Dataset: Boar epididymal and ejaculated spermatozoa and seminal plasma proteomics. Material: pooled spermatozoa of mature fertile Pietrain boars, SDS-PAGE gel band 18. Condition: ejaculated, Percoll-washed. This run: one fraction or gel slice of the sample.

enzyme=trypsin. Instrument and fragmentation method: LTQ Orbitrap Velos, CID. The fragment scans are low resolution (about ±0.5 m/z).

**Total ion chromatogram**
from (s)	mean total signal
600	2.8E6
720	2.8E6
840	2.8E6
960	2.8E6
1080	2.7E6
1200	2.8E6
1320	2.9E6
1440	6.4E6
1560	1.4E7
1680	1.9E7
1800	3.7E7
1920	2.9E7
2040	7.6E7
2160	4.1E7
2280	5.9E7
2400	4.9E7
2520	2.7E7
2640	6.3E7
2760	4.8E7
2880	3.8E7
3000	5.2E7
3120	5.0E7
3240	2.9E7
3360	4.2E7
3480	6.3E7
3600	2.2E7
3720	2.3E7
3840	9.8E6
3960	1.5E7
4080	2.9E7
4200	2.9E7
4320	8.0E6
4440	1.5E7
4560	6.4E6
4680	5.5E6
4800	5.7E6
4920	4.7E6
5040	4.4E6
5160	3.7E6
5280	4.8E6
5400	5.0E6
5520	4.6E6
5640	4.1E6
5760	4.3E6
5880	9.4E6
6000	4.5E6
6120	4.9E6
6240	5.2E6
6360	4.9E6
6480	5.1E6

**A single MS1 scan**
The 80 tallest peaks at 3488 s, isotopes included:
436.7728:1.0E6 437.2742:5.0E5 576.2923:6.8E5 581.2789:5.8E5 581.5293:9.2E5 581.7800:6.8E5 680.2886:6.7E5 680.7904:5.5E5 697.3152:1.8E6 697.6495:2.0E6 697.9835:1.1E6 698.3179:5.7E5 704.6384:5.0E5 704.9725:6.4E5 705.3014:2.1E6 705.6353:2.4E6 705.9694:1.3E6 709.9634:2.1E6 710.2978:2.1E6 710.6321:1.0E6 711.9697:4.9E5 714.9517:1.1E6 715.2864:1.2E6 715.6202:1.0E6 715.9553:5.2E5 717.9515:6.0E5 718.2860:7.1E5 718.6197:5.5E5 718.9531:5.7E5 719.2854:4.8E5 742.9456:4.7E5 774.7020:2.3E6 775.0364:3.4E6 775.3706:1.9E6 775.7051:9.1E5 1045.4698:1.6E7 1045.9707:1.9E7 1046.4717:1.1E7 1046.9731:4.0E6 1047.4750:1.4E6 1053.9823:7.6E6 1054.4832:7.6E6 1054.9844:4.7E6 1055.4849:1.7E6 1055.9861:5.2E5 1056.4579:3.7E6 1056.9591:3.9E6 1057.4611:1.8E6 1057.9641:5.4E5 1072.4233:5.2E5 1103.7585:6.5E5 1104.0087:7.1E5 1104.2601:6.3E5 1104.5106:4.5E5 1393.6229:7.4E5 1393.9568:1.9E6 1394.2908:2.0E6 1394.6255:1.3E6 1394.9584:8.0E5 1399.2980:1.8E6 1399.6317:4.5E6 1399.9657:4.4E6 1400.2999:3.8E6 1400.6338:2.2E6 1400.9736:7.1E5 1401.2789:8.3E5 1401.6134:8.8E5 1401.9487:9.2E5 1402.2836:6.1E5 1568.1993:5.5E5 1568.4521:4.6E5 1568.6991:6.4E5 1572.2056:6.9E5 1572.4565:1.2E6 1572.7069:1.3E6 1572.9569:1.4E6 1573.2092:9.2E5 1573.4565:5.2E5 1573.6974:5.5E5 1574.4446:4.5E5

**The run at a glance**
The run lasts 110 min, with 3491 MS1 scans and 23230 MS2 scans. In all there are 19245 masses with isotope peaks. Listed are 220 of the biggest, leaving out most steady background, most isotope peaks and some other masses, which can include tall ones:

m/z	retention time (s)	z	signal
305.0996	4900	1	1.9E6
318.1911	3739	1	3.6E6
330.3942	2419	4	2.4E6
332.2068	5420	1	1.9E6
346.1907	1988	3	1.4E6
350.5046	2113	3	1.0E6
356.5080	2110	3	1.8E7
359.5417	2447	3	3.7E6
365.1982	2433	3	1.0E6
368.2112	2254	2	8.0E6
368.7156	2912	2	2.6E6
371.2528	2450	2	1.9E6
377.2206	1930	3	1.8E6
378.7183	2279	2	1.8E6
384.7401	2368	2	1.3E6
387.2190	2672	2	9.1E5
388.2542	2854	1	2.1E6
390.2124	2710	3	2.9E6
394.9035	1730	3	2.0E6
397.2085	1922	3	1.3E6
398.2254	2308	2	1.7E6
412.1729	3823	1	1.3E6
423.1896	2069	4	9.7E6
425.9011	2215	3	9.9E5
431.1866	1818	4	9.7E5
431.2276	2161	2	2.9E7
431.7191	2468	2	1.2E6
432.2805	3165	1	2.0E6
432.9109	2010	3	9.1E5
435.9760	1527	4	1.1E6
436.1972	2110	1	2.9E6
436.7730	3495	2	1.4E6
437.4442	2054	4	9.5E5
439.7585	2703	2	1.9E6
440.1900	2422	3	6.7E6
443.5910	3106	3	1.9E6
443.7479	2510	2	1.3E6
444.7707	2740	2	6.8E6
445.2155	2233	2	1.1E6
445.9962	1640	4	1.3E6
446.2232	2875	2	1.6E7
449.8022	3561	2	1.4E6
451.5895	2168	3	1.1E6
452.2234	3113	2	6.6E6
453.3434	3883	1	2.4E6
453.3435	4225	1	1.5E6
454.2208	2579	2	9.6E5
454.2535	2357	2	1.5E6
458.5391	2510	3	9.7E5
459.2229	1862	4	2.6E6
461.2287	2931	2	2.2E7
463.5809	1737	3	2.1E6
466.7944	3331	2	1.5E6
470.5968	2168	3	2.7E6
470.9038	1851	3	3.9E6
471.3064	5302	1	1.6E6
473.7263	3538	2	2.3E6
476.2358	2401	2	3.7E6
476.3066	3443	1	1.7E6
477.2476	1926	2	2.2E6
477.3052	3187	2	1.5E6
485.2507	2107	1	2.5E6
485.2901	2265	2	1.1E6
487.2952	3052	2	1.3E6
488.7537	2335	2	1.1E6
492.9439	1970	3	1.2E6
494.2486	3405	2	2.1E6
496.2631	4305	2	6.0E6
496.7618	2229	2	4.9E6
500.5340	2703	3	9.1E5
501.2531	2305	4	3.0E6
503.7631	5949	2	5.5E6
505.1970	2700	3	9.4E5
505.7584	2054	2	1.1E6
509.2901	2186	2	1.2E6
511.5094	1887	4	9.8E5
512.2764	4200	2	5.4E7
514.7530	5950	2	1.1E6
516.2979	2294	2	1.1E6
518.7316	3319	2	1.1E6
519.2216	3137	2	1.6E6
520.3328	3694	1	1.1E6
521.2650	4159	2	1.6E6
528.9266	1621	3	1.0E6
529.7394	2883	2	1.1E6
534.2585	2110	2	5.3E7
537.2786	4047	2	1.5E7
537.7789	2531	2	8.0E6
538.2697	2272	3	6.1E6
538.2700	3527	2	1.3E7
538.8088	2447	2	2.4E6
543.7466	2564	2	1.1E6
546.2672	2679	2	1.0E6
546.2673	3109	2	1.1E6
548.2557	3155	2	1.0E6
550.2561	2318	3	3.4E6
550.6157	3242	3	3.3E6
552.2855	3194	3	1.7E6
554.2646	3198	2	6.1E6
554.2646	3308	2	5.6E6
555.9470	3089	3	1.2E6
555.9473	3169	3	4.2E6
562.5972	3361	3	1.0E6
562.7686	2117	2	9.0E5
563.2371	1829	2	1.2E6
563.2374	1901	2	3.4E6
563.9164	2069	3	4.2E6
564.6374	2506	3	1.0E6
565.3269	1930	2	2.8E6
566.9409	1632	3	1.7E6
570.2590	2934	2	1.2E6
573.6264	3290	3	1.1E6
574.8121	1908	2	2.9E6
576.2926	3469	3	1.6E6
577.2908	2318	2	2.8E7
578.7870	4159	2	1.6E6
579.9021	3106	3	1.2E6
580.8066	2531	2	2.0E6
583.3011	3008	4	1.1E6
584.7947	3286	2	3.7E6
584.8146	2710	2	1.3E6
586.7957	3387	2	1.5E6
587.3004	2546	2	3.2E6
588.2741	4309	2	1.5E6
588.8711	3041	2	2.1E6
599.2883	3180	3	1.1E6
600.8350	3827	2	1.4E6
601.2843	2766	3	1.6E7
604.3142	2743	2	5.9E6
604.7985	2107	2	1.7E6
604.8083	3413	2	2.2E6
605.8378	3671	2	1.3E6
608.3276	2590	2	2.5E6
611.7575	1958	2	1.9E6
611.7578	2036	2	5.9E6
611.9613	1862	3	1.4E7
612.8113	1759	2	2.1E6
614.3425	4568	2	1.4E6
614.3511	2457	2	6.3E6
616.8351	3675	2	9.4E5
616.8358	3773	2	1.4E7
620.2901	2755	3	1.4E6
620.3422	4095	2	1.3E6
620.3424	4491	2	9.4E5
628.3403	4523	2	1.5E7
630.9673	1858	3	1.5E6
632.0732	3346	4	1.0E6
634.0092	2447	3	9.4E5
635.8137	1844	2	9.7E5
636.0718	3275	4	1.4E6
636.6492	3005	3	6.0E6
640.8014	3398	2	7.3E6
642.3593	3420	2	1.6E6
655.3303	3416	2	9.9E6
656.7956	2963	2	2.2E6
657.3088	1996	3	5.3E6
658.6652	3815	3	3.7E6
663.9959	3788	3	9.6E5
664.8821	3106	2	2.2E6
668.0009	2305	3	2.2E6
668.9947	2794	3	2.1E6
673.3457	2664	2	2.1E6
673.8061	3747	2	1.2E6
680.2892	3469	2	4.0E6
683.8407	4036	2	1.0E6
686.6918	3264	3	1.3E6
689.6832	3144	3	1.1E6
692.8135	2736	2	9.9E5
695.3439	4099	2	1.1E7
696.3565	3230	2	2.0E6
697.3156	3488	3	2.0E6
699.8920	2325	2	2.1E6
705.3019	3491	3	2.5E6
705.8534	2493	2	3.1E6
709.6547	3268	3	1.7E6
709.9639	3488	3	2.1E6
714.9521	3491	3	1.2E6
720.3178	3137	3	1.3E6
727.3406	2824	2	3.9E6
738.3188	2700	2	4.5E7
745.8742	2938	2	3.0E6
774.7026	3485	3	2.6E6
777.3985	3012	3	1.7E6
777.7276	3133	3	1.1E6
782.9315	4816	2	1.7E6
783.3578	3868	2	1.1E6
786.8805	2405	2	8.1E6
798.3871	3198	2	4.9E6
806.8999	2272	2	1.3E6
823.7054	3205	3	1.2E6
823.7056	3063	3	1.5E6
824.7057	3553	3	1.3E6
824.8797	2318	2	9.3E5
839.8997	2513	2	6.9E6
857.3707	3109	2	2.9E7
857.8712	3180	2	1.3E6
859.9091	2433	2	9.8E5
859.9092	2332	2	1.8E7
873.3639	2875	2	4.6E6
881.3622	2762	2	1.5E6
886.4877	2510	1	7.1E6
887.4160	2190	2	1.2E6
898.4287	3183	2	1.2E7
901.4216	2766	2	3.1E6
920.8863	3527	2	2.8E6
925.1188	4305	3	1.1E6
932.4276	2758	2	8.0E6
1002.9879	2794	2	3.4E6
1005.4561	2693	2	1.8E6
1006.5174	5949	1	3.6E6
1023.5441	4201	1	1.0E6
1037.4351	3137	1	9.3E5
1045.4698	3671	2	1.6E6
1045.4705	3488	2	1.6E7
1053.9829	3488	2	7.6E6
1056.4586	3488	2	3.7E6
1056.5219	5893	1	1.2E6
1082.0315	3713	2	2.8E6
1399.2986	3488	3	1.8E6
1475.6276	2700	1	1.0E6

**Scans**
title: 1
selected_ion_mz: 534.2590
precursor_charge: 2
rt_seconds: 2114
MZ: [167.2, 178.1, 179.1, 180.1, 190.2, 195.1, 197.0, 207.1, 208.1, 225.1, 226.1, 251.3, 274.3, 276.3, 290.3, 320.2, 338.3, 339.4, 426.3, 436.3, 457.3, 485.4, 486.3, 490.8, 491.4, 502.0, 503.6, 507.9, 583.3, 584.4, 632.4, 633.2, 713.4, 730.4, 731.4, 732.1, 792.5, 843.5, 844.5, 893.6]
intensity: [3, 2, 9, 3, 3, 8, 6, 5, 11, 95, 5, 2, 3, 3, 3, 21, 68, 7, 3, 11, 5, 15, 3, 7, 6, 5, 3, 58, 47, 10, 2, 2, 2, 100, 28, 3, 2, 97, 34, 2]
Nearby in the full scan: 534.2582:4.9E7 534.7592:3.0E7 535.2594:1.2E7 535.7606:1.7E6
Peak identities: 276.3 is y2; 436.3 is y3; 583.3 is y4; 730.4 is y5; 843.5 is y6; 490.8 is y7++; 225.1 is b2; 338.3 is b3; 485.4 is b4; 632.4 is b5; 792.5 is b6; 893.6 is b7; 713.4 is y5-NH3; 207.1 is b2-H2O; 208.1 is b2-NH3; 320.2 is b3-H2O; 457.3 is a4; 486.3 is b4 isotope; 584.4 is y4 isotope; 731.4 is y5 isotope; 844.5 is y6 isotope
Top hit: SHLFFC[Carbamidomethyl]TR
Confidence: 99%

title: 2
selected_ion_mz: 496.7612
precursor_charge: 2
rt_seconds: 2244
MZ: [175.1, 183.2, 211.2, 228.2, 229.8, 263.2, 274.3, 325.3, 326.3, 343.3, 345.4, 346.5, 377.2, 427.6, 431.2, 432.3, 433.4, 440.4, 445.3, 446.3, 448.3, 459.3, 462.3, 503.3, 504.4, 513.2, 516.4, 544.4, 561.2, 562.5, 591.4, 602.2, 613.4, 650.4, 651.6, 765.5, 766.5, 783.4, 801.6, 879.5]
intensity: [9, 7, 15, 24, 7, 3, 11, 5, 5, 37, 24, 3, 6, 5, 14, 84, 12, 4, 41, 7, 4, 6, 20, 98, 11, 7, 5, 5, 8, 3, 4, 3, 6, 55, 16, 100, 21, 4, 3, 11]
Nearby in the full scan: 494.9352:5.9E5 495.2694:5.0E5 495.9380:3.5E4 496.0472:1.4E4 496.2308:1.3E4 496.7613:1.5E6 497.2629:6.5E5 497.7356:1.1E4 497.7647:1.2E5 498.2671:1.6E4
Peak identities: 175.1 is y1; 274.3 is y2; 345.4 is y3; 432.3 is y4; 503.3 is y5; 650.4 is y6; 765.5 is y7; 879.5 is y8; 440.4 is y8++; 228.2 is b2; 343.3 is b3; 561.2 is b5; 431.2 is y8-H2O++; 211.2 is b2-NH3; 325.3 is b3-H2O; 544.4 is b5-NH3; 801.6 is b8-NH3; 462.3 is a4; 433.4 is y4 isotope; 504.4 is y5 isotope; 651.6 is y6 isotope; 766.5 is y7 isotope
Top hit: LNDFASAVR
Confidence: 99%

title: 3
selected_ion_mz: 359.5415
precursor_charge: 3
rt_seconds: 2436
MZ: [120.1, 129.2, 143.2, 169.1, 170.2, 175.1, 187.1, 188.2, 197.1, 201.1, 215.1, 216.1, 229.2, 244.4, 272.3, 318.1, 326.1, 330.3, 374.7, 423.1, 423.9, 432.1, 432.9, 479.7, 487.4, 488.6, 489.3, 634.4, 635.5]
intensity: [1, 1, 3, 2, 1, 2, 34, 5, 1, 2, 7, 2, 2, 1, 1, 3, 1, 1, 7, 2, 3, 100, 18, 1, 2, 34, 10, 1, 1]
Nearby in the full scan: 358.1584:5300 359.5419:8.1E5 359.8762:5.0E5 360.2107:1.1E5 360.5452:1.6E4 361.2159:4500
Peak identities: 318.1 is y5++; 374.7 is y6++; 432.1 is y7++; 488.6 is y8++; 215.1 is b2; 187.1 is a2
Top hit: TLDIFKSPR
Confidence: 99%

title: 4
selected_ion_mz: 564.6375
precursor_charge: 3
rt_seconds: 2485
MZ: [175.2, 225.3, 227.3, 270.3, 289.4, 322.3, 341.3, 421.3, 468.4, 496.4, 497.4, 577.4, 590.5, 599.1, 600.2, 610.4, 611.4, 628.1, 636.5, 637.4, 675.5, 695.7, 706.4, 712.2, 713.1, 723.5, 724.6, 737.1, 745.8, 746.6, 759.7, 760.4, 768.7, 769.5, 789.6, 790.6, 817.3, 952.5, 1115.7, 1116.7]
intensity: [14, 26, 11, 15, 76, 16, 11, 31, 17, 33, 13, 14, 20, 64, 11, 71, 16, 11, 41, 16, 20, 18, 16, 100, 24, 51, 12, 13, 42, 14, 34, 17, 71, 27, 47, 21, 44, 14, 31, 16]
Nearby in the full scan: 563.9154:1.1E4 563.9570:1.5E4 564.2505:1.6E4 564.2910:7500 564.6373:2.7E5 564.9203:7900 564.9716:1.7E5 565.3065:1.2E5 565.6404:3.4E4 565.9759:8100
Peak identities: 175.2 is y1; 322.3 is y2; 421.3 is y3; 577.4 is y4; 289.4 is y4++; 599.1 is y9++; 712.2 is y11++; 768.7 is y12++; 270.3 is b2; 496.4 is b4; 610.4 is b5; 723.5 is b6; 1115.7 is b9; 636.5 is b10++; 759.7 is b12++; 675.5 is y5-NH3; 952.5 is y7-NH3; 468.4 is a4; 497.4 is b4 isotope; 611.4 is b5 isotope; 724.6 is b6 isotope; 1116.7 is b9 isotope
Top hit: RLPENLYNDRVFR
Confidence: 99%

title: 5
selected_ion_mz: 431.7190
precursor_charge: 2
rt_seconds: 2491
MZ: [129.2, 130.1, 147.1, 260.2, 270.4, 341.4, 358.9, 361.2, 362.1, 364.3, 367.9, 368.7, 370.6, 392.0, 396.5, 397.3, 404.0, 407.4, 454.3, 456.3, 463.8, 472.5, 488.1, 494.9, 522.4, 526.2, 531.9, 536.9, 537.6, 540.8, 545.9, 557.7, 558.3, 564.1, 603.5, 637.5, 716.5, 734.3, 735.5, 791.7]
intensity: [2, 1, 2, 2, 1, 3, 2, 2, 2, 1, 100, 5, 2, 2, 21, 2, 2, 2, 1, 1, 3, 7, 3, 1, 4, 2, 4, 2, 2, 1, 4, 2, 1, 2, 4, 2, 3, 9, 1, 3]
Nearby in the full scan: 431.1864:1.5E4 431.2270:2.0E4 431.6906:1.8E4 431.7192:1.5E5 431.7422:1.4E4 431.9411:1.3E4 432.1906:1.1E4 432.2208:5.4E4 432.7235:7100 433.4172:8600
Peak identities: 522.4 is y4; 734.3 is y6; 367.9 is y6++; 791.7 is y7; 396.5 is y7++; 341.4 is b4; 603.5 is b6; 735.5 is y6 isotope
Top hit: AGPDN[Deamidated]FLK
Confidence: 99%

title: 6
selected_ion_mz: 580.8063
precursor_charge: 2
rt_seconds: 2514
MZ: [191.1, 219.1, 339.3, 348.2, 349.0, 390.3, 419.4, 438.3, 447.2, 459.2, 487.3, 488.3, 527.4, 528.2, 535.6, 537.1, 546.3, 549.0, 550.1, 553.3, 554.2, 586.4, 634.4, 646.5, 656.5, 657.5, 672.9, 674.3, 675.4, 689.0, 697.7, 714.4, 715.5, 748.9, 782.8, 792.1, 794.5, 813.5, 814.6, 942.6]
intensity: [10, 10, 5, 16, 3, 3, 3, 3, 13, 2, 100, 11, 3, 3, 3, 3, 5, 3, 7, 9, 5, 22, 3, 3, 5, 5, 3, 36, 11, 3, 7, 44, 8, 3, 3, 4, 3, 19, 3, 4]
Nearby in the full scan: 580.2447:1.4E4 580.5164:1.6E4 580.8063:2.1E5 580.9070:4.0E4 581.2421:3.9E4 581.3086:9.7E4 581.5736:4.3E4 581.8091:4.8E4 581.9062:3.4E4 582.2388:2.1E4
Peak identities: 390.3 is y4; 487.3 is y5; 586.4 is y6; 714.4 is y7; 813.5 is y8; 942.6 is y9; 219.1 is b2; 348.2 is b3; 447.2 is b4; 674.3 is b6; 656.5 is b6-H2O; 657.5 is b6-NH3; 191.1 is a2; 419.4 is a4; 488.3 is y5 isotope; 675.4 is b6 isotope; 715.5 is y7 isotope
Top hit: AFEVQVPAGSR
Confidence: 99%

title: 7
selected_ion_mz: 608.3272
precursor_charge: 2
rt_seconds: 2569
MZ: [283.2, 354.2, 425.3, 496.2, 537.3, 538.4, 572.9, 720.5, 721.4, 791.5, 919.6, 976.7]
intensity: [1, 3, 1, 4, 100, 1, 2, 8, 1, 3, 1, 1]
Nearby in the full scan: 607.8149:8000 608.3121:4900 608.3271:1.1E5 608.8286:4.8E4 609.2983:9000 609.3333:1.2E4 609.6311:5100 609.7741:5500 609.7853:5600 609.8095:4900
Peak identities: 720.5 is y6; 791.5 is y7; 919.6 is y9; 537.3 is y11++; 354.2 is b5; 425.3 is b6; 496.2 is b7; 721.4 is y6 isotope
Top hit: AAPGGAAPTIFSR
Confidence: 99%

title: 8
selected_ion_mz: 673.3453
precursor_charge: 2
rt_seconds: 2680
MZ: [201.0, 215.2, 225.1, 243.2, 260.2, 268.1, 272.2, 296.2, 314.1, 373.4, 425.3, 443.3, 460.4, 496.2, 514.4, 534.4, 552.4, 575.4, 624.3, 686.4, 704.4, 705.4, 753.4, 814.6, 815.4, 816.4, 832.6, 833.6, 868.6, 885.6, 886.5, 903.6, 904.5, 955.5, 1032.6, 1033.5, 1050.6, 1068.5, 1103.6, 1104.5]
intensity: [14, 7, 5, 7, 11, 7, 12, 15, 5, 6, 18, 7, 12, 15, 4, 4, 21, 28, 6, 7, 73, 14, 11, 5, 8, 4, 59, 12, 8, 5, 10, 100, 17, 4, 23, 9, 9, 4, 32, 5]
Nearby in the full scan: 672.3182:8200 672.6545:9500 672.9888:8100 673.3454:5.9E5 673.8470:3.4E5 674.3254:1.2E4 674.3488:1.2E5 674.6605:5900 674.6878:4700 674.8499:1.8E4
Peak identities: 260.2 is y2; 373.4 is y3; 460.4 is y4; 575.4 is y5; 704.4 is y6; 832.6 is y7; 903.6 is y8; 1032.6 is y9; 1103.6 is y10; 552.4 is y10++; 243.2 is b2; 314.1 is b3; 514.4 is b5; 686.4 is y6-H2O; 814.6 is y7-H2O; 815.4 is y7-NH3; 885.6 is y8-H2O; 225.1 is b2-H2O; 296.2 is b3-H2O; 425.3 is b4-H2O; 496.2 is b5-H2O; 624.3 is b6-H2O; 753.4 is b7-H2O; 868.6 is b8-H2O; 955.5 is b9-H2O; 1068.5 is b10-H2O; 215.2 is a2; 886.5 is b8 or y8-NH3; 705.4 is y6 isotope; 816.4 is y7-NH3 isotope; 833.6 is y7 isotope; 904.5 is y8 isotope; 1033.5 is y9 isotope; 1104.5 is y10 isotope
Top hit: ELAEAQEDSILK
Confidence: 99%

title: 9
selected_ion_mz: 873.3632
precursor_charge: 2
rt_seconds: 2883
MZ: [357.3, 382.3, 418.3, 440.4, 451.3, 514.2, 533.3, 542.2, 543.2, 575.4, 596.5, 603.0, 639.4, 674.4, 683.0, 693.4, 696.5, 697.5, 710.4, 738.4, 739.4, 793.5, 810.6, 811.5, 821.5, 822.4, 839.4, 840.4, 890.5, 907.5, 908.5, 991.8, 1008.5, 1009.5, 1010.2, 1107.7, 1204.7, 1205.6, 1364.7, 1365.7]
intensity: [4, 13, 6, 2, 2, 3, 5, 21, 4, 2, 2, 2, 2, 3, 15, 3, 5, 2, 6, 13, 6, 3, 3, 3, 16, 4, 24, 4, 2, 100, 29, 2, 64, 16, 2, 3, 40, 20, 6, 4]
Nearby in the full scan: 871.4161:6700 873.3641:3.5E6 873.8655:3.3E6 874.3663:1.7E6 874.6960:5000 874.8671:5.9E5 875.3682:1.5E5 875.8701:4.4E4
Peak identities: 418.3 is y3; 533.3 is y4; 696.5 is y5; 810.6 is y6; 907.5 is y7; 1008.5 is y8; 1107.7 is y9; 1204.7 is y10; 1364.7 is y11; 683.0 is y11++; 382.3 is b2; 542.2 is b3; 639.4 is b4; 738.4 is b5; 839.4 is b6; 793.5 is y6-NH3; 890.5 is y7-NH3; 821.5 is b6-H2O; 514.2 is a3; 710.4 is a5; 811.5 is a6; 543.2 is b3 isotope; 697.5 is y5 isotope; 739.4 is b5 isotope; 822.4 is b6-H2O isotope; 840.4 is b6 isotope; 908.5 is y7 isotope; 1009.5 is y8 isotope; 1205.6 is y10 isotope; 1365.7 is y11 isotope
Top hit: YW[Dioxidation]C[Carbamidomethyl]PVTPNYDQDR
Confidence: 90%

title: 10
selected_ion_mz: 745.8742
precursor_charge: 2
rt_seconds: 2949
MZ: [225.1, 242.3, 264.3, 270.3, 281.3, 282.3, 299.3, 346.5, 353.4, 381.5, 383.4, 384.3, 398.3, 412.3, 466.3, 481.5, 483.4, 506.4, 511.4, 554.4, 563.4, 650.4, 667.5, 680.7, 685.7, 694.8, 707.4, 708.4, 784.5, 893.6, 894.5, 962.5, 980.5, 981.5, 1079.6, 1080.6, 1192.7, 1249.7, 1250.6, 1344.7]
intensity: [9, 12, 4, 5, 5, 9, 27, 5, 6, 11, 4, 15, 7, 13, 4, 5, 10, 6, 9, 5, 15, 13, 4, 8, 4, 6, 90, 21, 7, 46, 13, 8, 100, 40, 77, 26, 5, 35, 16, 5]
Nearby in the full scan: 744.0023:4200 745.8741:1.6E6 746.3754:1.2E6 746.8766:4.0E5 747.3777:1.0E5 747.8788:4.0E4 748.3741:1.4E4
Peak identities: 346.5 is y3; 506.4 is y4; 563.4 is y5; 650.4 is y6; 707.4 is y7; 893.6 is y8; 980.5 is y9; 1079.6 is y10; 1192.7 is y11; 1249.7 is y12; 242.3 is b2; 299.3 is b3; 412.3 is b4; 511.4 is b5; 784.5 is b7; 1344.7 is b13; 962.5 is y9-H2O; 225.1 is b2-NH3; 281.3 is b3-H2O; 282.3 is b3-NH3; 384.3 is a4; 483.4 is a5; 708.4 is y7 isotope; 894.5 is y8 isotope; 981.5 is y9 isotope; 1080.6 is y10 isotope; 1250.6 is y12 isotope
Top hit: LQGIVSWGSGC[Carbamidomethyl]AQK
Confidence: 99%

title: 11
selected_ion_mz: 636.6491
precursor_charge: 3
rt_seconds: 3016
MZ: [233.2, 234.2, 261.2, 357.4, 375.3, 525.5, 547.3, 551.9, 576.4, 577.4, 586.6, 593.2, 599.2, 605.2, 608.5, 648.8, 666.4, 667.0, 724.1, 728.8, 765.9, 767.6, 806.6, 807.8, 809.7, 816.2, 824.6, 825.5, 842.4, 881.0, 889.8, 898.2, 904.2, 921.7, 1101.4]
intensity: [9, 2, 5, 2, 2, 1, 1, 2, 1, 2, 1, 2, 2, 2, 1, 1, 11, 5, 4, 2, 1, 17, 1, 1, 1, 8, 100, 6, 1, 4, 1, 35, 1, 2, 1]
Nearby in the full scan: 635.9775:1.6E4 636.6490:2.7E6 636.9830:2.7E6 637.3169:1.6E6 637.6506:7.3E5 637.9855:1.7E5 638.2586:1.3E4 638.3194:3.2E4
Peak identities: 921.7 is y7; 666.4 is y11++; 724.1 is y12++; 767.6 is y13++; 824.6 is y14++; 898.2 is y15++; 261.2 is b2; 233.2 is a2; 816.2 is b14-H2O++ or y14-NH3++
Top hit: IFNSDGPQKDC[Carbamidomethyl]VWTIK
Confidence: 99%

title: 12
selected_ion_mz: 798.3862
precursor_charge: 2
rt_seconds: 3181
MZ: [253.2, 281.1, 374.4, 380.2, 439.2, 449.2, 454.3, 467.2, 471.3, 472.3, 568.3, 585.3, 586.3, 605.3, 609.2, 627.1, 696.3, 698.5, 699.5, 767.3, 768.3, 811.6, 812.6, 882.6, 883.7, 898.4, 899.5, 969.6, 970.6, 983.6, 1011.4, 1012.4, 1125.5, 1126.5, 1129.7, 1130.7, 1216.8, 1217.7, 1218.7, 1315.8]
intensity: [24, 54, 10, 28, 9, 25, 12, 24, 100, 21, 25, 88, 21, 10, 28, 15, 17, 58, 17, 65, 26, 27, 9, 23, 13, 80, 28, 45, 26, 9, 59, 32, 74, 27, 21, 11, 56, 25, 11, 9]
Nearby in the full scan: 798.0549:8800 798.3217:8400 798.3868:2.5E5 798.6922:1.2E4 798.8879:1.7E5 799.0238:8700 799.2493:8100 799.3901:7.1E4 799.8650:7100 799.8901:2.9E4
Peak identities: 374.4 is y3; 471.3 is y4; 585.3 is y5; 698.5 is y6; 811.6 is y7; 882.6 is y8; 969.6 is y9; 1129.7 is y10; 1216.8 is y11; 1315.8 is y12; 281.1 is b2; 380.2 is b3; 467.2 is b4; 627.1 is b5; 898.4 is b8; 1011.4 is b9; 1125.5 is b10; 454.3 is y4-NH3; 568.3 is y5-NH3; 449.2 is b4-H2O; 609.2 is b5-H2O; 696.3 is b6-H2O; 767.3 is b7-H2O; 253.2 is a2; 439.2 is a4; 472.3 is y4 isotope; 586.3 is y5 isotope; 699.5 is y6 isotope; 768.3 is b7-H2O isotope; 812.6 is y7 isotope; 883.7 is y8 isotope; 899.5 is b8 isotope; 970.6 is y9 isotope; 1012.4 is b9 isotope; 1126.5 is b10 isotope; 1130.7 is y10 isotope; 1217.7 is y11 isotope
Top hit: C[Pyro-carbamidomethyl]HVSC[Carbamidomethyl]SALLNPNLK
Confidence: 75%

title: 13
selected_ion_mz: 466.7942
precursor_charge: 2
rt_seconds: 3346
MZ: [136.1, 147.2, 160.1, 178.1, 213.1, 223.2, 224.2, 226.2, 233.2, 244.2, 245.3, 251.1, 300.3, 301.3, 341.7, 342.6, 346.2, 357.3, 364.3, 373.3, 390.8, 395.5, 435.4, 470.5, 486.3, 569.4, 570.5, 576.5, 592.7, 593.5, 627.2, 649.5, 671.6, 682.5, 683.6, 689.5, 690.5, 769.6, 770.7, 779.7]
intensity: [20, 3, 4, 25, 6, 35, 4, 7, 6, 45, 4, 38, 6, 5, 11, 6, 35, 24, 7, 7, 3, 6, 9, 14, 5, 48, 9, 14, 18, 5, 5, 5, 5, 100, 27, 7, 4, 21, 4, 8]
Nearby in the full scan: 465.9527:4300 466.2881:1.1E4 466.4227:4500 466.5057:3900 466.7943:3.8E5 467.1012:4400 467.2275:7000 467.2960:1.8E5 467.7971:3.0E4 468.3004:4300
Peak identities: 147.2 is y1; 244.2 is y2; 357.3 is y3; 470.5 is y4; 569.4 is y5; 682.5 is y6; 341.7 is y6++; 769.6 is y7; 251.1 is b2; 364.3 is b3; 576.5 is b5; 689.5 is b6; 226.2 is y2-H2O; 233.2 is b2-H2O; 346.2 is b3-H2O; 671.6 is b6-H2O; 223.2 is a2; 435.4 is a4; 570.5 is y5 isotope; 683.6 is y6 isotope; 690.5 is b6 isotope; 770.7 is y7 isotope
Top hit: YSLVIIPK
Confidence: 99%

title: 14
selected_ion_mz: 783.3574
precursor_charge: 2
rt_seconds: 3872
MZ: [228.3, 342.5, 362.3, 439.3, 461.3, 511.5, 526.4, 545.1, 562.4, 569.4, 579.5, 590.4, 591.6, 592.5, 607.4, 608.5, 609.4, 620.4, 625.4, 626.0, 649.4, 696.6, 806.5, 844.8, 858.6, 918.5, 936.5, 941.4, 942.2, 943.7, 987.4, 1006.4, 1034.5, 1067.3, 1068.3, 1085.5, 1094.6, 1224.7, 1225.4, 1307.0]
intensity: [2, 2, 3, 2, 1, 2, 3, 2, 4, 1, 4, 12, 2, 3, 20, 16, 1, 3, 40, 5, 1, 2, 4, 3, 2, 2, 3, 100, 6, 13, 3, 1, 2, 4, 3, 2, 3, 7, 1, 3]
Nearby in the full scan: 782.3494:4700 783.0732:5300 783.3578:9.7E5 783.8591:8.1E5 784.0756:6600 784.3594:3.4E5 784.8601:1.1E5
Peak identities: 941.4 is y7; 1224.7 is y10; 228.3 is b2; 526.4 is b5; 625.4 is b6; 607.4 is b6-H2O
Top hit: NLNPSVPNLC[Carbamidomethyl]QM[Oxidation]Y
Confidence: 90%
Other candidates: NLNPSVP[Oxidation]NLC[Carbamidomethyl]QMY - 5%

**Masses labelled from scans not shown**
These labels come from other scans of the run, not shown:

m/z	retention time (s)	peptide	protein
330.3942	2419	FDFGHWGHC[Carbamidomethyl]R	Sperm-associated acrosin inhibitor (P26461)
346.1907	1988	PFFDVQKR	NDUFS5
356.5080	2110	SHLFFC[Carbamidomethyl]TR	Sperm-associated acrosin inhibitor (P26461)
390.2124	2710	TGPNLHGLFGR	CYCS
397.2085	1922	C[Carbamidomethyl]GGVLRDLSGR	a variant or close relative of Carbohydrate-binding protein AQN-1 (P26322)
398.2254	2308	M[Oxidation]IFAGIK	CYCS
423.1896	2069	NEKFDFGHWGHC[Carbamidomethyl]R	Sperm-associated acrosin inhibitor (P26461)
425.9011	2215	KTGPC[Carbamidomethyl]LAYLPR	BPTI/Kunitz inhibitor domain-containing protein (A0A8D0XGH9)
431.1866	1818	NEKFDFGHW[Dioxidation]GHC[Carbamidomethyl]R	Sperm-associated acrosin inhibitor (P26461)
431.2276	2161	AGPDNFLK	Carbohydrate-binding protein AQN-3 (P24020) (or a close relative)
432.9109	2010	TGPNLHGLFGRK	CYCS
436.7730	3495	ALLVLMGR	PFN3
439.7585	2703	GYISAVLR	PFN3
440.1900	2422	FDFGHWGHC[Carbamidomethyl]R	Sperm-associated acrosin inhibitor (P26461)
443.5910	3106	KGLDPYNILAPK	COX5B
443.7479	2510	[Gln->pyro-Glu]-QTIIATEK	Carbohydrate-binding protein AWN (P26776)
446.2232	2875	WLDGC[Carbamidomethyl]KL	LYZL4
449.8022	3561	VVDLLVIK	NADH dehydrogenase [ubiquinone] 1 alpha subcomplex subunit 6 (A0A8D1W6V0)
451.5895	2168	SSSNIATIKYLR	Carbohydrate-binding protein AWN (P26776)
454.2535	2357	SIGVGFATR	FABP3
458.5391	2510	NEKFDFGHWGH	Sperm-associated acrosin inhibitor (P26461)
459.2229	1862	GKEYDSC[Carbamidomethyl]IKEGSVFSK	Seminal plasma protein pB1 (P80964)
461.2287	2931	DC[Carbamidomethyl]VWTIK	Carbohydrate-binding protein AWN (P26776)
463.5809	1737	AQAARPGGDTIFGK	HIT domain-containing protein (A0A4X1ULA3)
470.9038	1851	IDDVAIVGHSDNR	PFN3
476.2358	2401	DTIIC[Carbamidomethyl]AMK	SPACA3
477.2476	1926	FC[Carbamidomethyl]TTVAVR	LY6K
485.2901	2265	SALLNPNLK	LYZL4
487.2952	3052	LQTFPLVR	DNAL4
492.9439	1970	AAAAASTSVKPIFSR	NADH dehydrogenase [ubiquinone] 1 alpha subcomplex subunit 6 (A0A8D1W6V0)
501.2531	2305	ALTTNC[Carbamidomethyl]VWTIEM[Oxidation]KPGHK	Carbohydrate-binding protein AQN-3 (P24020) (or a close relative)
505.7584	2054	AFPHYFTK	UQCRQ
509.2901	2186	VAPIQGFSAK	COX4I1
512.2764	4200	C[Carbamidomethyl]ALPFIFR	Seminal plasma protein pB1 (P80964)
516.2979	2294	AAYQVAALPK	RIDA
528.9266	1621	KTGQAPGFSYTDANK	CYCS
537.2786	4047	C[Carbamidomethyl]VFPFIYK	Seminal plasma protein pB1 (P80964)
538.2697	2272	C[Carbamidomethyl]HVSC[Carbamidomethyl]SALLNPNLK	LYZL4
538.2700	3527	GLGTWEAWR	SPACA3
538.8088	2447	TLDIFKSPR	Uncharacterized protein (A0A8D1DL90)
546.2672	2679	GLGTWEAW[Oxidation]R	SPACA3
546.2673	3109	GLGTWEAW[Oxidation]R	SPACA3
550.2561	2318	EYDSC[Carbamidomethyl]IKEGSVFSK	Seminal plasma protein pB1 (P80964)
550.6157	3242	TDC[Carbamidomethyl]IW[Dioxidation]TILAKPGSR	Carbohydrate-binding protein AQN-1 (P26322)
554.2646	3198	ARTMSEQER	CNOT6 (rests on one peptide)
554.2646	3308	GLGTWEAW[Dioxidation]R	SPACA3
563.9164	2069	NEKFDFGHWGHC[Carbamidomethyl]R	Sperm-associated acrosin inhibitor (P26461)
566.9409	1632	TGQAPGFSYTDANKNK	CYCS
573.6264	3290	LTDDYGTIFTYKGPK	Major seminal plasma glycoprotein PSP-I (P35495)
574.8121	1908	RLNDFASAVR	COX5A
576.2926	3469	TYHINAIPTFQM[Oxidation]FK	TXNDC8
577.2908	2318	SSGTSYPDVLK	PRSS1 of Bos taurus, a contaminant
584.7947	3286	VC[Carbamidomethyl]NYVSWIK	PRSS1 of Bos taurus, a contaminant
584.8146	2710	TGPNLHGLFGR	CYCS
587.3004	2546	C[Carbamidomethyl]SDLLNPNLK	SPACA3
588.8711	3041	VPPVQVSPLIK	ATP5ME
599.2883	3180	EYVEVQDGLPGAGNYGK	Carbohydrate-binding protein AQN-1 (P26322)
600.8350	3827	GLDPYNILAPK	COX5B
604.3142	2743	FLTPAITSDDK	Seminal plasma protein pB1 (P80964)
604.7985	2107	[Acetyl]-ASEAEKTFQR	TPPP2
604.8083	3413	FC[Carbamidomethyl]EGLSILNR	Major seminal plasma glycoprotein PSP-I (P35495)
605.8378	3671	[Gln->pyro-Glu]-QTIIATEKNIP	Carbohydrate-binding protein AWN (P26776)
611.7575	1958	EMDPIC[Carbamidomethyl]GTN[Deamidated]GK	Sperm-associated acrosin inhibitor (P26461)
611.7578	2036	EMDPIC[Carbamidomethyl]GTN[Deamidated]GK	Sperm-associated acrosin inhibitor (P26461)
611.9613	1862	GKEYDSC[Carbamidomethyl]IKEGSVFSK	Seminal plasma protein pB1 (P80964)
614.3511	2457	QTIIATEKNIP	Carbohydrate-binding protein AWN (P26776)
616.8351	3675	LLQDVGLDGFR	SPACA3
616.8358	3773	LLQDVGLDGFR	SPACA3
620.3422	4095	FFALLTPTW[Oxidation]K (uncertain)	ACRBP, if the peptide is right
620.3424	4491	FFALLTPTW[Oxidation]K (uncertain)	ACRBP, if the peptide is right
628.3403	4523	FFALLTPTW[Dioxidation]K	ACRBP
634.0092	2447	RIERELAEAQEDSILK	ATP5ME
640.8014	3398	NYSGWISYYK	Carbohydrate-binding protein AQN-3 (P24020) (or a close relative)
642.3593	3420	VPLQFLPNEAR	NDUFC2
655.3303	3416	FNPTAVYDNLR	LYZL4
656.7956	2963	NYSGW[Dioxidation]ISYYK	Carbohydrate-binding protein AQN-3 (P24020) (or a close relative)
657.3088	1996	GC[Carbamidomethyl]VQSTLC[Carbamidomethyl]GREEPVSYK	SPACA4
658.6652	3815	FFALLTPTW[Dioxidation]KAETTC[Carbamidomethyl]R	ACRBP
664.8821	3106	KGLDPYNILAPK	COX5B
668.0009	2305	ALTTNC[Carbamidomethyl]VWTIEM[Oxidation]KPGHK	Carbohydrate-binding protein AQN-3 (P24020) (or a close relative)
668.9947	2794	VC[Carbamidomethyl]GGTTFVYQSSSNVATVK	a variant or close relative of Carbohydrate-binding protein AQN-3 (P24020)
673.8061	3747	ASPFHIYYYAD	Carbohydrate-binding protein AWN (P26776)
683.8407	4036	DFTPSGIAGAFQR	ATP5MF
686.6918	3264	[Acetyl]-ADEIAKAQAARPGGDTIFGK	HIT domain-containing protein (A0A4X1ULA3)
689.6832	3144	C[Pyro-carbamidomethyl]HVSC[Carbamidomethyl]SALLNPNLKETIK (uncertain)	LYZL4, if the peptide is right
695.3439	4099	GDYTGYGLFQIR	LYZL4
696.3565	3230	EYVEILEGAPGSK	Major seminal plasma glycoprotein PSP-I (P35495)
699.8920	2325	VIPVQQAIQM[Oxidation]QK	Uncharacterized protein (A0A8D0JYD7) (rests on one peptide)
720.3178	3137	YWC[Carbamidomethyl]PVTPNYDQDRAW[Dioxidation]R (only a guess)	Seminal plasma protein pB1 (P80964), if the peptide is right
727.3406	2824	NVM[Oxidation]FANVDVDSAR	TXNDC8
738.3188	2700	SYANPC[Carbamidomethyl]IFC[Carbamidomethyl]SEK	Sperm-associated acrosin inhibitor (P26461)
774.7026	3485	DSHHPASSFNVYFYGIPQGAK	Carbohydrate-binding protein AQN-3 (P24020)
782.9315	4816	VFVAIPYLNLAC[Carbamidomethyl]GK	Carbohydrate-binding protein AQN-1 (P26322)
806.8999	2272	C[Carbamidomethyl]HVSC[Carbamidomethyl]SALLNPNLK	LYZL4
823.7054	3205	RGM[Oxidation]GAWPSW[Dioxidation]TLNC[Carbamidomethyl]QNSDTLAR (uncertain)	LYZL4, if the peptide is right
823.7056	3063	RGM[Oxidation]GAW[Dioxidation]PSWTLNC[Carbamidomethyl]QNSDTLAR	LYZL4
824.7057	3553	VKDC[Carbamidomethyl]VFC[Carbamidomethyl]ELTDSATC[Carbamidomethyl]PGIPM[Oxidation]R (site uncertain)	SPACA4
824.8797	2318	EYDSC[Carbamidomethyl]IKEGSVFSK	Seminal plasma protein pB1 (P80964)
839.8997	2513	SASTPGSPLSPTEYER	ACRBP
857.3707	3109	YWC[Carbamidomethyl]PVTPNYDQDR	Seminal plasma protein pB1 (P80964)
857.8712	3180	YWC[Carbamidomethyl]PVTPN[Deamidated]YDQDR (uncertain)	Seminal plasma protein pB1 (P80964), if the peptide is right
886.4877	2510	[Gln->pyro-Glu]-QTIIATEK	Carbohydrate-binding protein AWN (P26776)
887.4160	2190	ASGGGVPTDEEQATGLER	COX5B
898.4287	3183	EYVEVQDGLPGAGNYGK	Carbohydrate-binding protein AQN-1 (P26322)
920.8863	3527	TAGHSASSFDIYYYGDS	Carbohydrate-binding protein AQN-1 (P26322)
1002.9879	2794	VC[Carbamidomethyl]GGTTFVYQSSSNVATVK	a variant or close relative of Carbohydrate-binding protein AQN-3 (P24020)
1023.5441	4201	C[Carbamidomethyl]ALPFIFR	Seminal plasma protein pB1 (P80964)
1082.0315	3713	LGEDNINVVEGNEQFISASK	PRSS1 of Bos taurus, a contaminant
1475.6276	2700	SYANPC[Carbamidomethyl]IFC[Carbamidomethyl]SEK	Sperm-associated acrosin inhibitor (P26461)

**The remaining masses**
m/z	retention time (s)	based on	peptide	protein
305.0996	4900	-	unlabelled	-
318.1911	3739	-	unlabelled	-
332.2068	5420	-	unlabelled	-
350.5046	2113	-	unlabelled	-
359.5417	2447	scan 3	TLDIFKSPR	Uncharacterized protein (A0A8D1DL90)
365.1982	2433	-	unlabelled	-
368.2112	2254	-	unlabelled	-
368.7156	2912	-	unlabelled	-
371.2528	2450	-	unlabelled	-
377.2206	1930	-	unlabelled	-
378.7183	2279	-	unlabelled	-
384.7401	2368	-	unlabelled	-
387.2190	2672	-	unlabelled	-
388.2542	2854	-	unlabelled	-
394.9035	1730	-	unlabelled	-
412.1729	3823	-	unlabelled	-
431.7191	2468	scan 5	AGPDN[Deamidated]FLK	Carbohydrate-binding protein AQN-3 (P24020) (or a close relative)
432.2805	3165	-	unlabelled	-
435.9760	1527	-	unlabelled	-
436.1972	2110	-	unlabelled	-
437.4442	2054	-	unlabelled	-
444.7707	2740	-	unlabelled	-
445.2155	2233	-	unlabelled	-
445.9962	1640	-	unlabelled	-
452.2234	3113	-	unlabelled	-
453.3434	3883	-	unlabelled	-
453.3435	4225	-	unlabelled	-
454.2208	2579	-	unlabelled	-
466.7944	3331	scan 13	YSLVIIPK	MPC2
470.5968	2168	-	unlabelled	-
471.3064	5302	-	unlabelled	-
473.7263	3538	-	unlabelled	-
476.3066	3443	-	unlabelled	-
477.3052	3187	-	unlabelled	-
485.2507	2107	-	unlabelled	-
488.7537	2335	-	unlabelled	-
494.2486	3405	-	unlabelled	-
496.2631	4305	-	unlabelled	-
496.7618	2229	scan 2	LNDFASAVR	COX5A
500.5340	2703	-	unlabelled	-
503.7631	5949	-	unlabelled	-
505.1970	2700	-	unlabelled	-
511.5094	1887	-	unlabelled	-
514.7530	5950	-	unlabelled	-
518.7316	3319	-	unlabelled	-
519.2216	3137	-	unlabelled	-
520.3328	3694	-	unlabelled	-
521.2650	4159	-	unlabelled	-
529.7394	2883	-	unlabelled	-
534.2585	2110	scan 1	SHLFFC[Carbamidomethyl]TR	Sperm-associated acrosin inhibitor (P26461)
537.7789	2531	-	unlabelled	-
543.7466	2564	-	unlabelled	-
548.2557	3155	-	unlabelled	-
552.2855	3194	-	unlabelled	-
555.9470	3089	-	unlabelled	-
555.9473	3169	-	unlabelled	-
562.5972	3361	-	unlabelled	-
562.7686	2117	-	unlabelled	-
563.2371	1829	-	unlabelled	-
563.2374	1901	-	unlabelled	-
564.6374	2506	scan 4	RLPENLYNDRVFR	UQCRB
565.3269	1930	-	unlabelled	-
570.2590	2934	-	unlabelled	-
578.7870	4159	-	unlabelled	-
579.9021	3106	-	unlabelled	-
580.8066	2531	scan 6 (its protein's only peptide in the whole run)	AFEVQVPAGSR	SLC2A3 (rests on one peptide)
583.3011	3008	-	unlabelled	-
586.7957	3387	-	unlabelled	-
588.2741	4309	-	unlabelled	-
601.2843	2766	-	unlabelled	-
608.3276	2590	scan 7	AAPGGAAPTIFSR	HINT2
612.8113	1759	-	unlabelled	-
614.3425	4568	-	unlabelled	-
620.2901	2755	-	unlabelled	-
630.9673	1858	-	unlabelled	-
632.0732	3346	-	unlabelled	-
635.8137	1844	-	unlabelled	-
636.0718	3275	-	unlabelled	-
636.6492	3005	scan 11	IFNSDGPQKDC[Carbamidomethyl]VWTIK	Carbohydrate-binding protein AWN (P26776)
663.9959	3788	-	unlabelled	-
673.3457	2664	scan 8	ELAEAQEDSILK	ATP5ME
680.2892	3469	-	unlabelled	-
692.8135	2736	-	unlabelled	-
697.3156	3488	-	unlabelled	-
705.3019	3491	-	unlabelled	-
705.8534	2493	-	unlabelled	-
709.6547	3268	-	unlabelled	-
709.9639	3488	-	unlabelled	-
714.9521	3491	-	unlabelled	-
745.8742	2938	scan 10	LQGIVSWGSGC[Carbamidomethyl]AQK	PRSS1 of Bos taurus, a contaminant
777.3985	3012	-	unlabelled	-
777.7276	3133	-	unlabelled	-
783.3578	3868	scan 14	NLNPSVPNLC[Carbamidomethyl]QM[Oxidation]Y (site uncertain)	SPACA3
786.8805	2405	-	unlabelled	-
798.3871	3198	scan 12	C[Pyro-carbamidomethyl]HVSC[Carbamidomethyl]SALLNPNLK (uncertain)	LYZL4, if the peptide is right
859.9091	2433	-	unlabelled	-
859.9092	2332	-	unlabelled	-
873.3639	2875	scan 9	YW[Dioxidation]C[Carbamidomethyl]PVTPNYDQDR	Seminal plasma protein pB1 (P80964)
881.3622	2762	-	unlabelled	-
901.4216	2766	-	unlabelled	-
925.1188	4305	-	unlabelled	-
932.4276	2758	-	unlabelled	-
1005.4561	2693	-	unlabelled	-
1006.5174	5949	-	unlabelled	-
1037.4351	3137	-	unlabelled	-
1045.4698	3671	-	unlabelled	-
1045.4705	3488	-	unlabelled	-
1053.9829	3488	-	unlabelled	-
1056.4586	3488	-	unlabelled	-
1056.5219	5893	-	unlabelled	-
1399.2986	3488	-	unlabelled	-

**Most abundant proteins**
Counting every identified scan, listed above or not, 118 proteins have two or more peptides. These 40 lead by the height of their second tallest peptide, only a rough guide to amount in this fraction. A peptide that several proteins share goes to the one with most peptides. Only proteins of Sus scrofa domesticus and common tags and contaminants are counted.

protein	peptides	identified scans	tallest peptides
Sperm-associated acrosin inhibitor (P26461)	23	521	5.3E7 4.5E7 9.7E6
Seminal plasma protein pB1 (P80964)	19	545	5.4E7 2.9E7 1.5E7
Sperm acrosome membrane-associated protein 3 (SPACA3, A0A8D0NQ40)	26	220	1.4E7 1.3E7 3.7E6
Lysozyme like 4 (LYZL4, A0A8D1GZ77)	17	230	1.6E7 1.1E7 9.9E6
Carbohydrate-binding protein AQN-3 (P24020)	23	161	2.9E7 7.3E6 3.4E6
Acrosin-binding protein (ACRBP, Q29016)	22	210	1.5E7 6.9E6 3.7E6
Carbohydrate-binding protein AWN (P26776)	25	178	2.2E7 6.3E6 6.0E6
Serine protease 1 (PRSS1, P00760, Bos taurus), a common contaminant	11	103	2.8E7 4.8E6 3.7E6
Carbohydrate-binding protein AQN-1 (P26322)	15	151	1.2E7 3.3E6 2.8E6
Cytochrome c oxidase subunit 5A, mitochondrial (COX5A, A0A4X1TPC0)	7	54	4.9E6 2.9E6 8.1E5
ATP synthase F(0) complex subunit e, mitochondrial (ATP5ME, Q9MYT8)	6	46	2.1E6 2.1E6 9.4E5
Major seminal plasma glycoprotein PSP-I (P35495)	15	106	2.2E6 2.0E6 1.1E6
Profilin (PFN3, K4IWU4)	12	85	3.9E6 1.9E6 1.4E6
Cytochrome c (CYCS, P62895)	13	97	2.9E6 1.7E6 1.7E6
Thioredoxin domain-containing protein 8 (TXNDC8, A0A8D0J108)	10	74	3.9E6 1.6E6 7.4E5
Cytochrome c oxidase subunit 5B, mitochondrial (COX5B, Q5S3G4)	10	49	2.2E6 1.4E6 1.2E6
Sperm acrosome associated 4 (SPACA4, D5K890)	7	46	5.3E6 1.3E6 3.6E5
HIT domain-containing protein (A0A4X1ULA3)	2	24	2.1E6 1.3E6
NADH dehydrogenase [ubiquinone] 1 alpha subcomplex subunit 6 (A0A8D1W6V0)	10	54	1.4E6 1.2E6 6.7E5
NADH dehydrogenase [ubiquinone] iron-sulfur protein 5 (NDUFS5, A0A4X1VX77)	3	14	1.4E6 8.7E5 4.5E5
BPTI/Kunitz inhibitor domain-containing protein (A0A8D0XGH9)	5	27	9.9E5 8.6E5 3.5E5
Cytochrome b-c1 complex subunit 7 (UQCRB, A0A4X1U2M7)	11	58	1.0E6 8.5E5 6.9E5
Lymphocyte antigen 6 family member K (LY6K, A0A4X1UTL0)	5	51	2.2E6 8.4E5 3.4E5
Uncharacterized protein (A0A8D1DL90)	7	48	3.7E6 7.8E5 1.6E5
Alpha-S2-casein (CSN1S2, P02663, Bos taurus), a common contaminant	5	17	8.5E5 7.8E5 1.8E5
Mitochondrial pyruvate carrier (MPC2, A0A8D0ING5)	7	35	1.5E6 7.5E5 5.8E5
Cytochrome b-c1 complex subunit 8 (UQCRQ, A0A8D0SHY6)	4	16	1.1E6 7.5E5 2.3E5
Vesicle associated membrane protein 3 (VAMP3, A0A287BEC7)	4	38	9.9E5 7.4E5 6.6E5
Fatty acid-binding protein, heart (FABP3, O02772)	3	10	1.5E6 6.6E5 3.9E4
Cytochrome c oxidase subunit 4 (COX4I1, A0A5G2QPD2)	10	39	1.2E6 6.4E5 5.0E5
Histone H4 (P62802)	5	28	1.3E6 6.3E5 4.5E5
NADH dehydrogenase [ubiquinone] 1 beta subcomplex subunit 4 (NDUFB4, A0A8D1I4J9)	6	28	7.8E5 6.2E5 5.6E5
NADH dehydrogenase [ubiquinone] 1 alpha subcomplex subunit 7 (NDUFA7, A0A8W4F7N8)	6	21	7.2E5 6.2E5 5.0E5
NADH dehydrogenase [ubiquinone] 1 subunit C2 (NDUFC2, A0A4X1UCN9)	4	30	1.6E6 5.8E5 2.6E5
ATP synthase F(0) complex subunit f, mitochondrial (ATP5MF, Q95339)	3	19	1.0E6 5.8E5 1.4E5
2-iminobutanoate/2-iminopropanoate deaminase (RIDA, A0A8D0NPR8)	5	23	1.1E6 4.8E5 4.5E5
Tubulin polymerization promoting protein family member 2 (TPPP2, A0A8D0QLY7)	11	32	1.7E6 4.3E5 2.1E5
NADH dehydrogenase [ubiquinone] 1 alpha subcomplex subunit 13 (A0A4X1U4M8)	11	51	7.7E5 4.2E5 2.9E5
Single-stranded DNA-binding protein, mitochondrial (SSBP1, A0A8D0RKF5)	5	11	6.0E5 4.2E5 3.9E5
Hemoglobin subunit beta (HBB, P02067)	9	43	4.4E5 3.9E5 3.5E5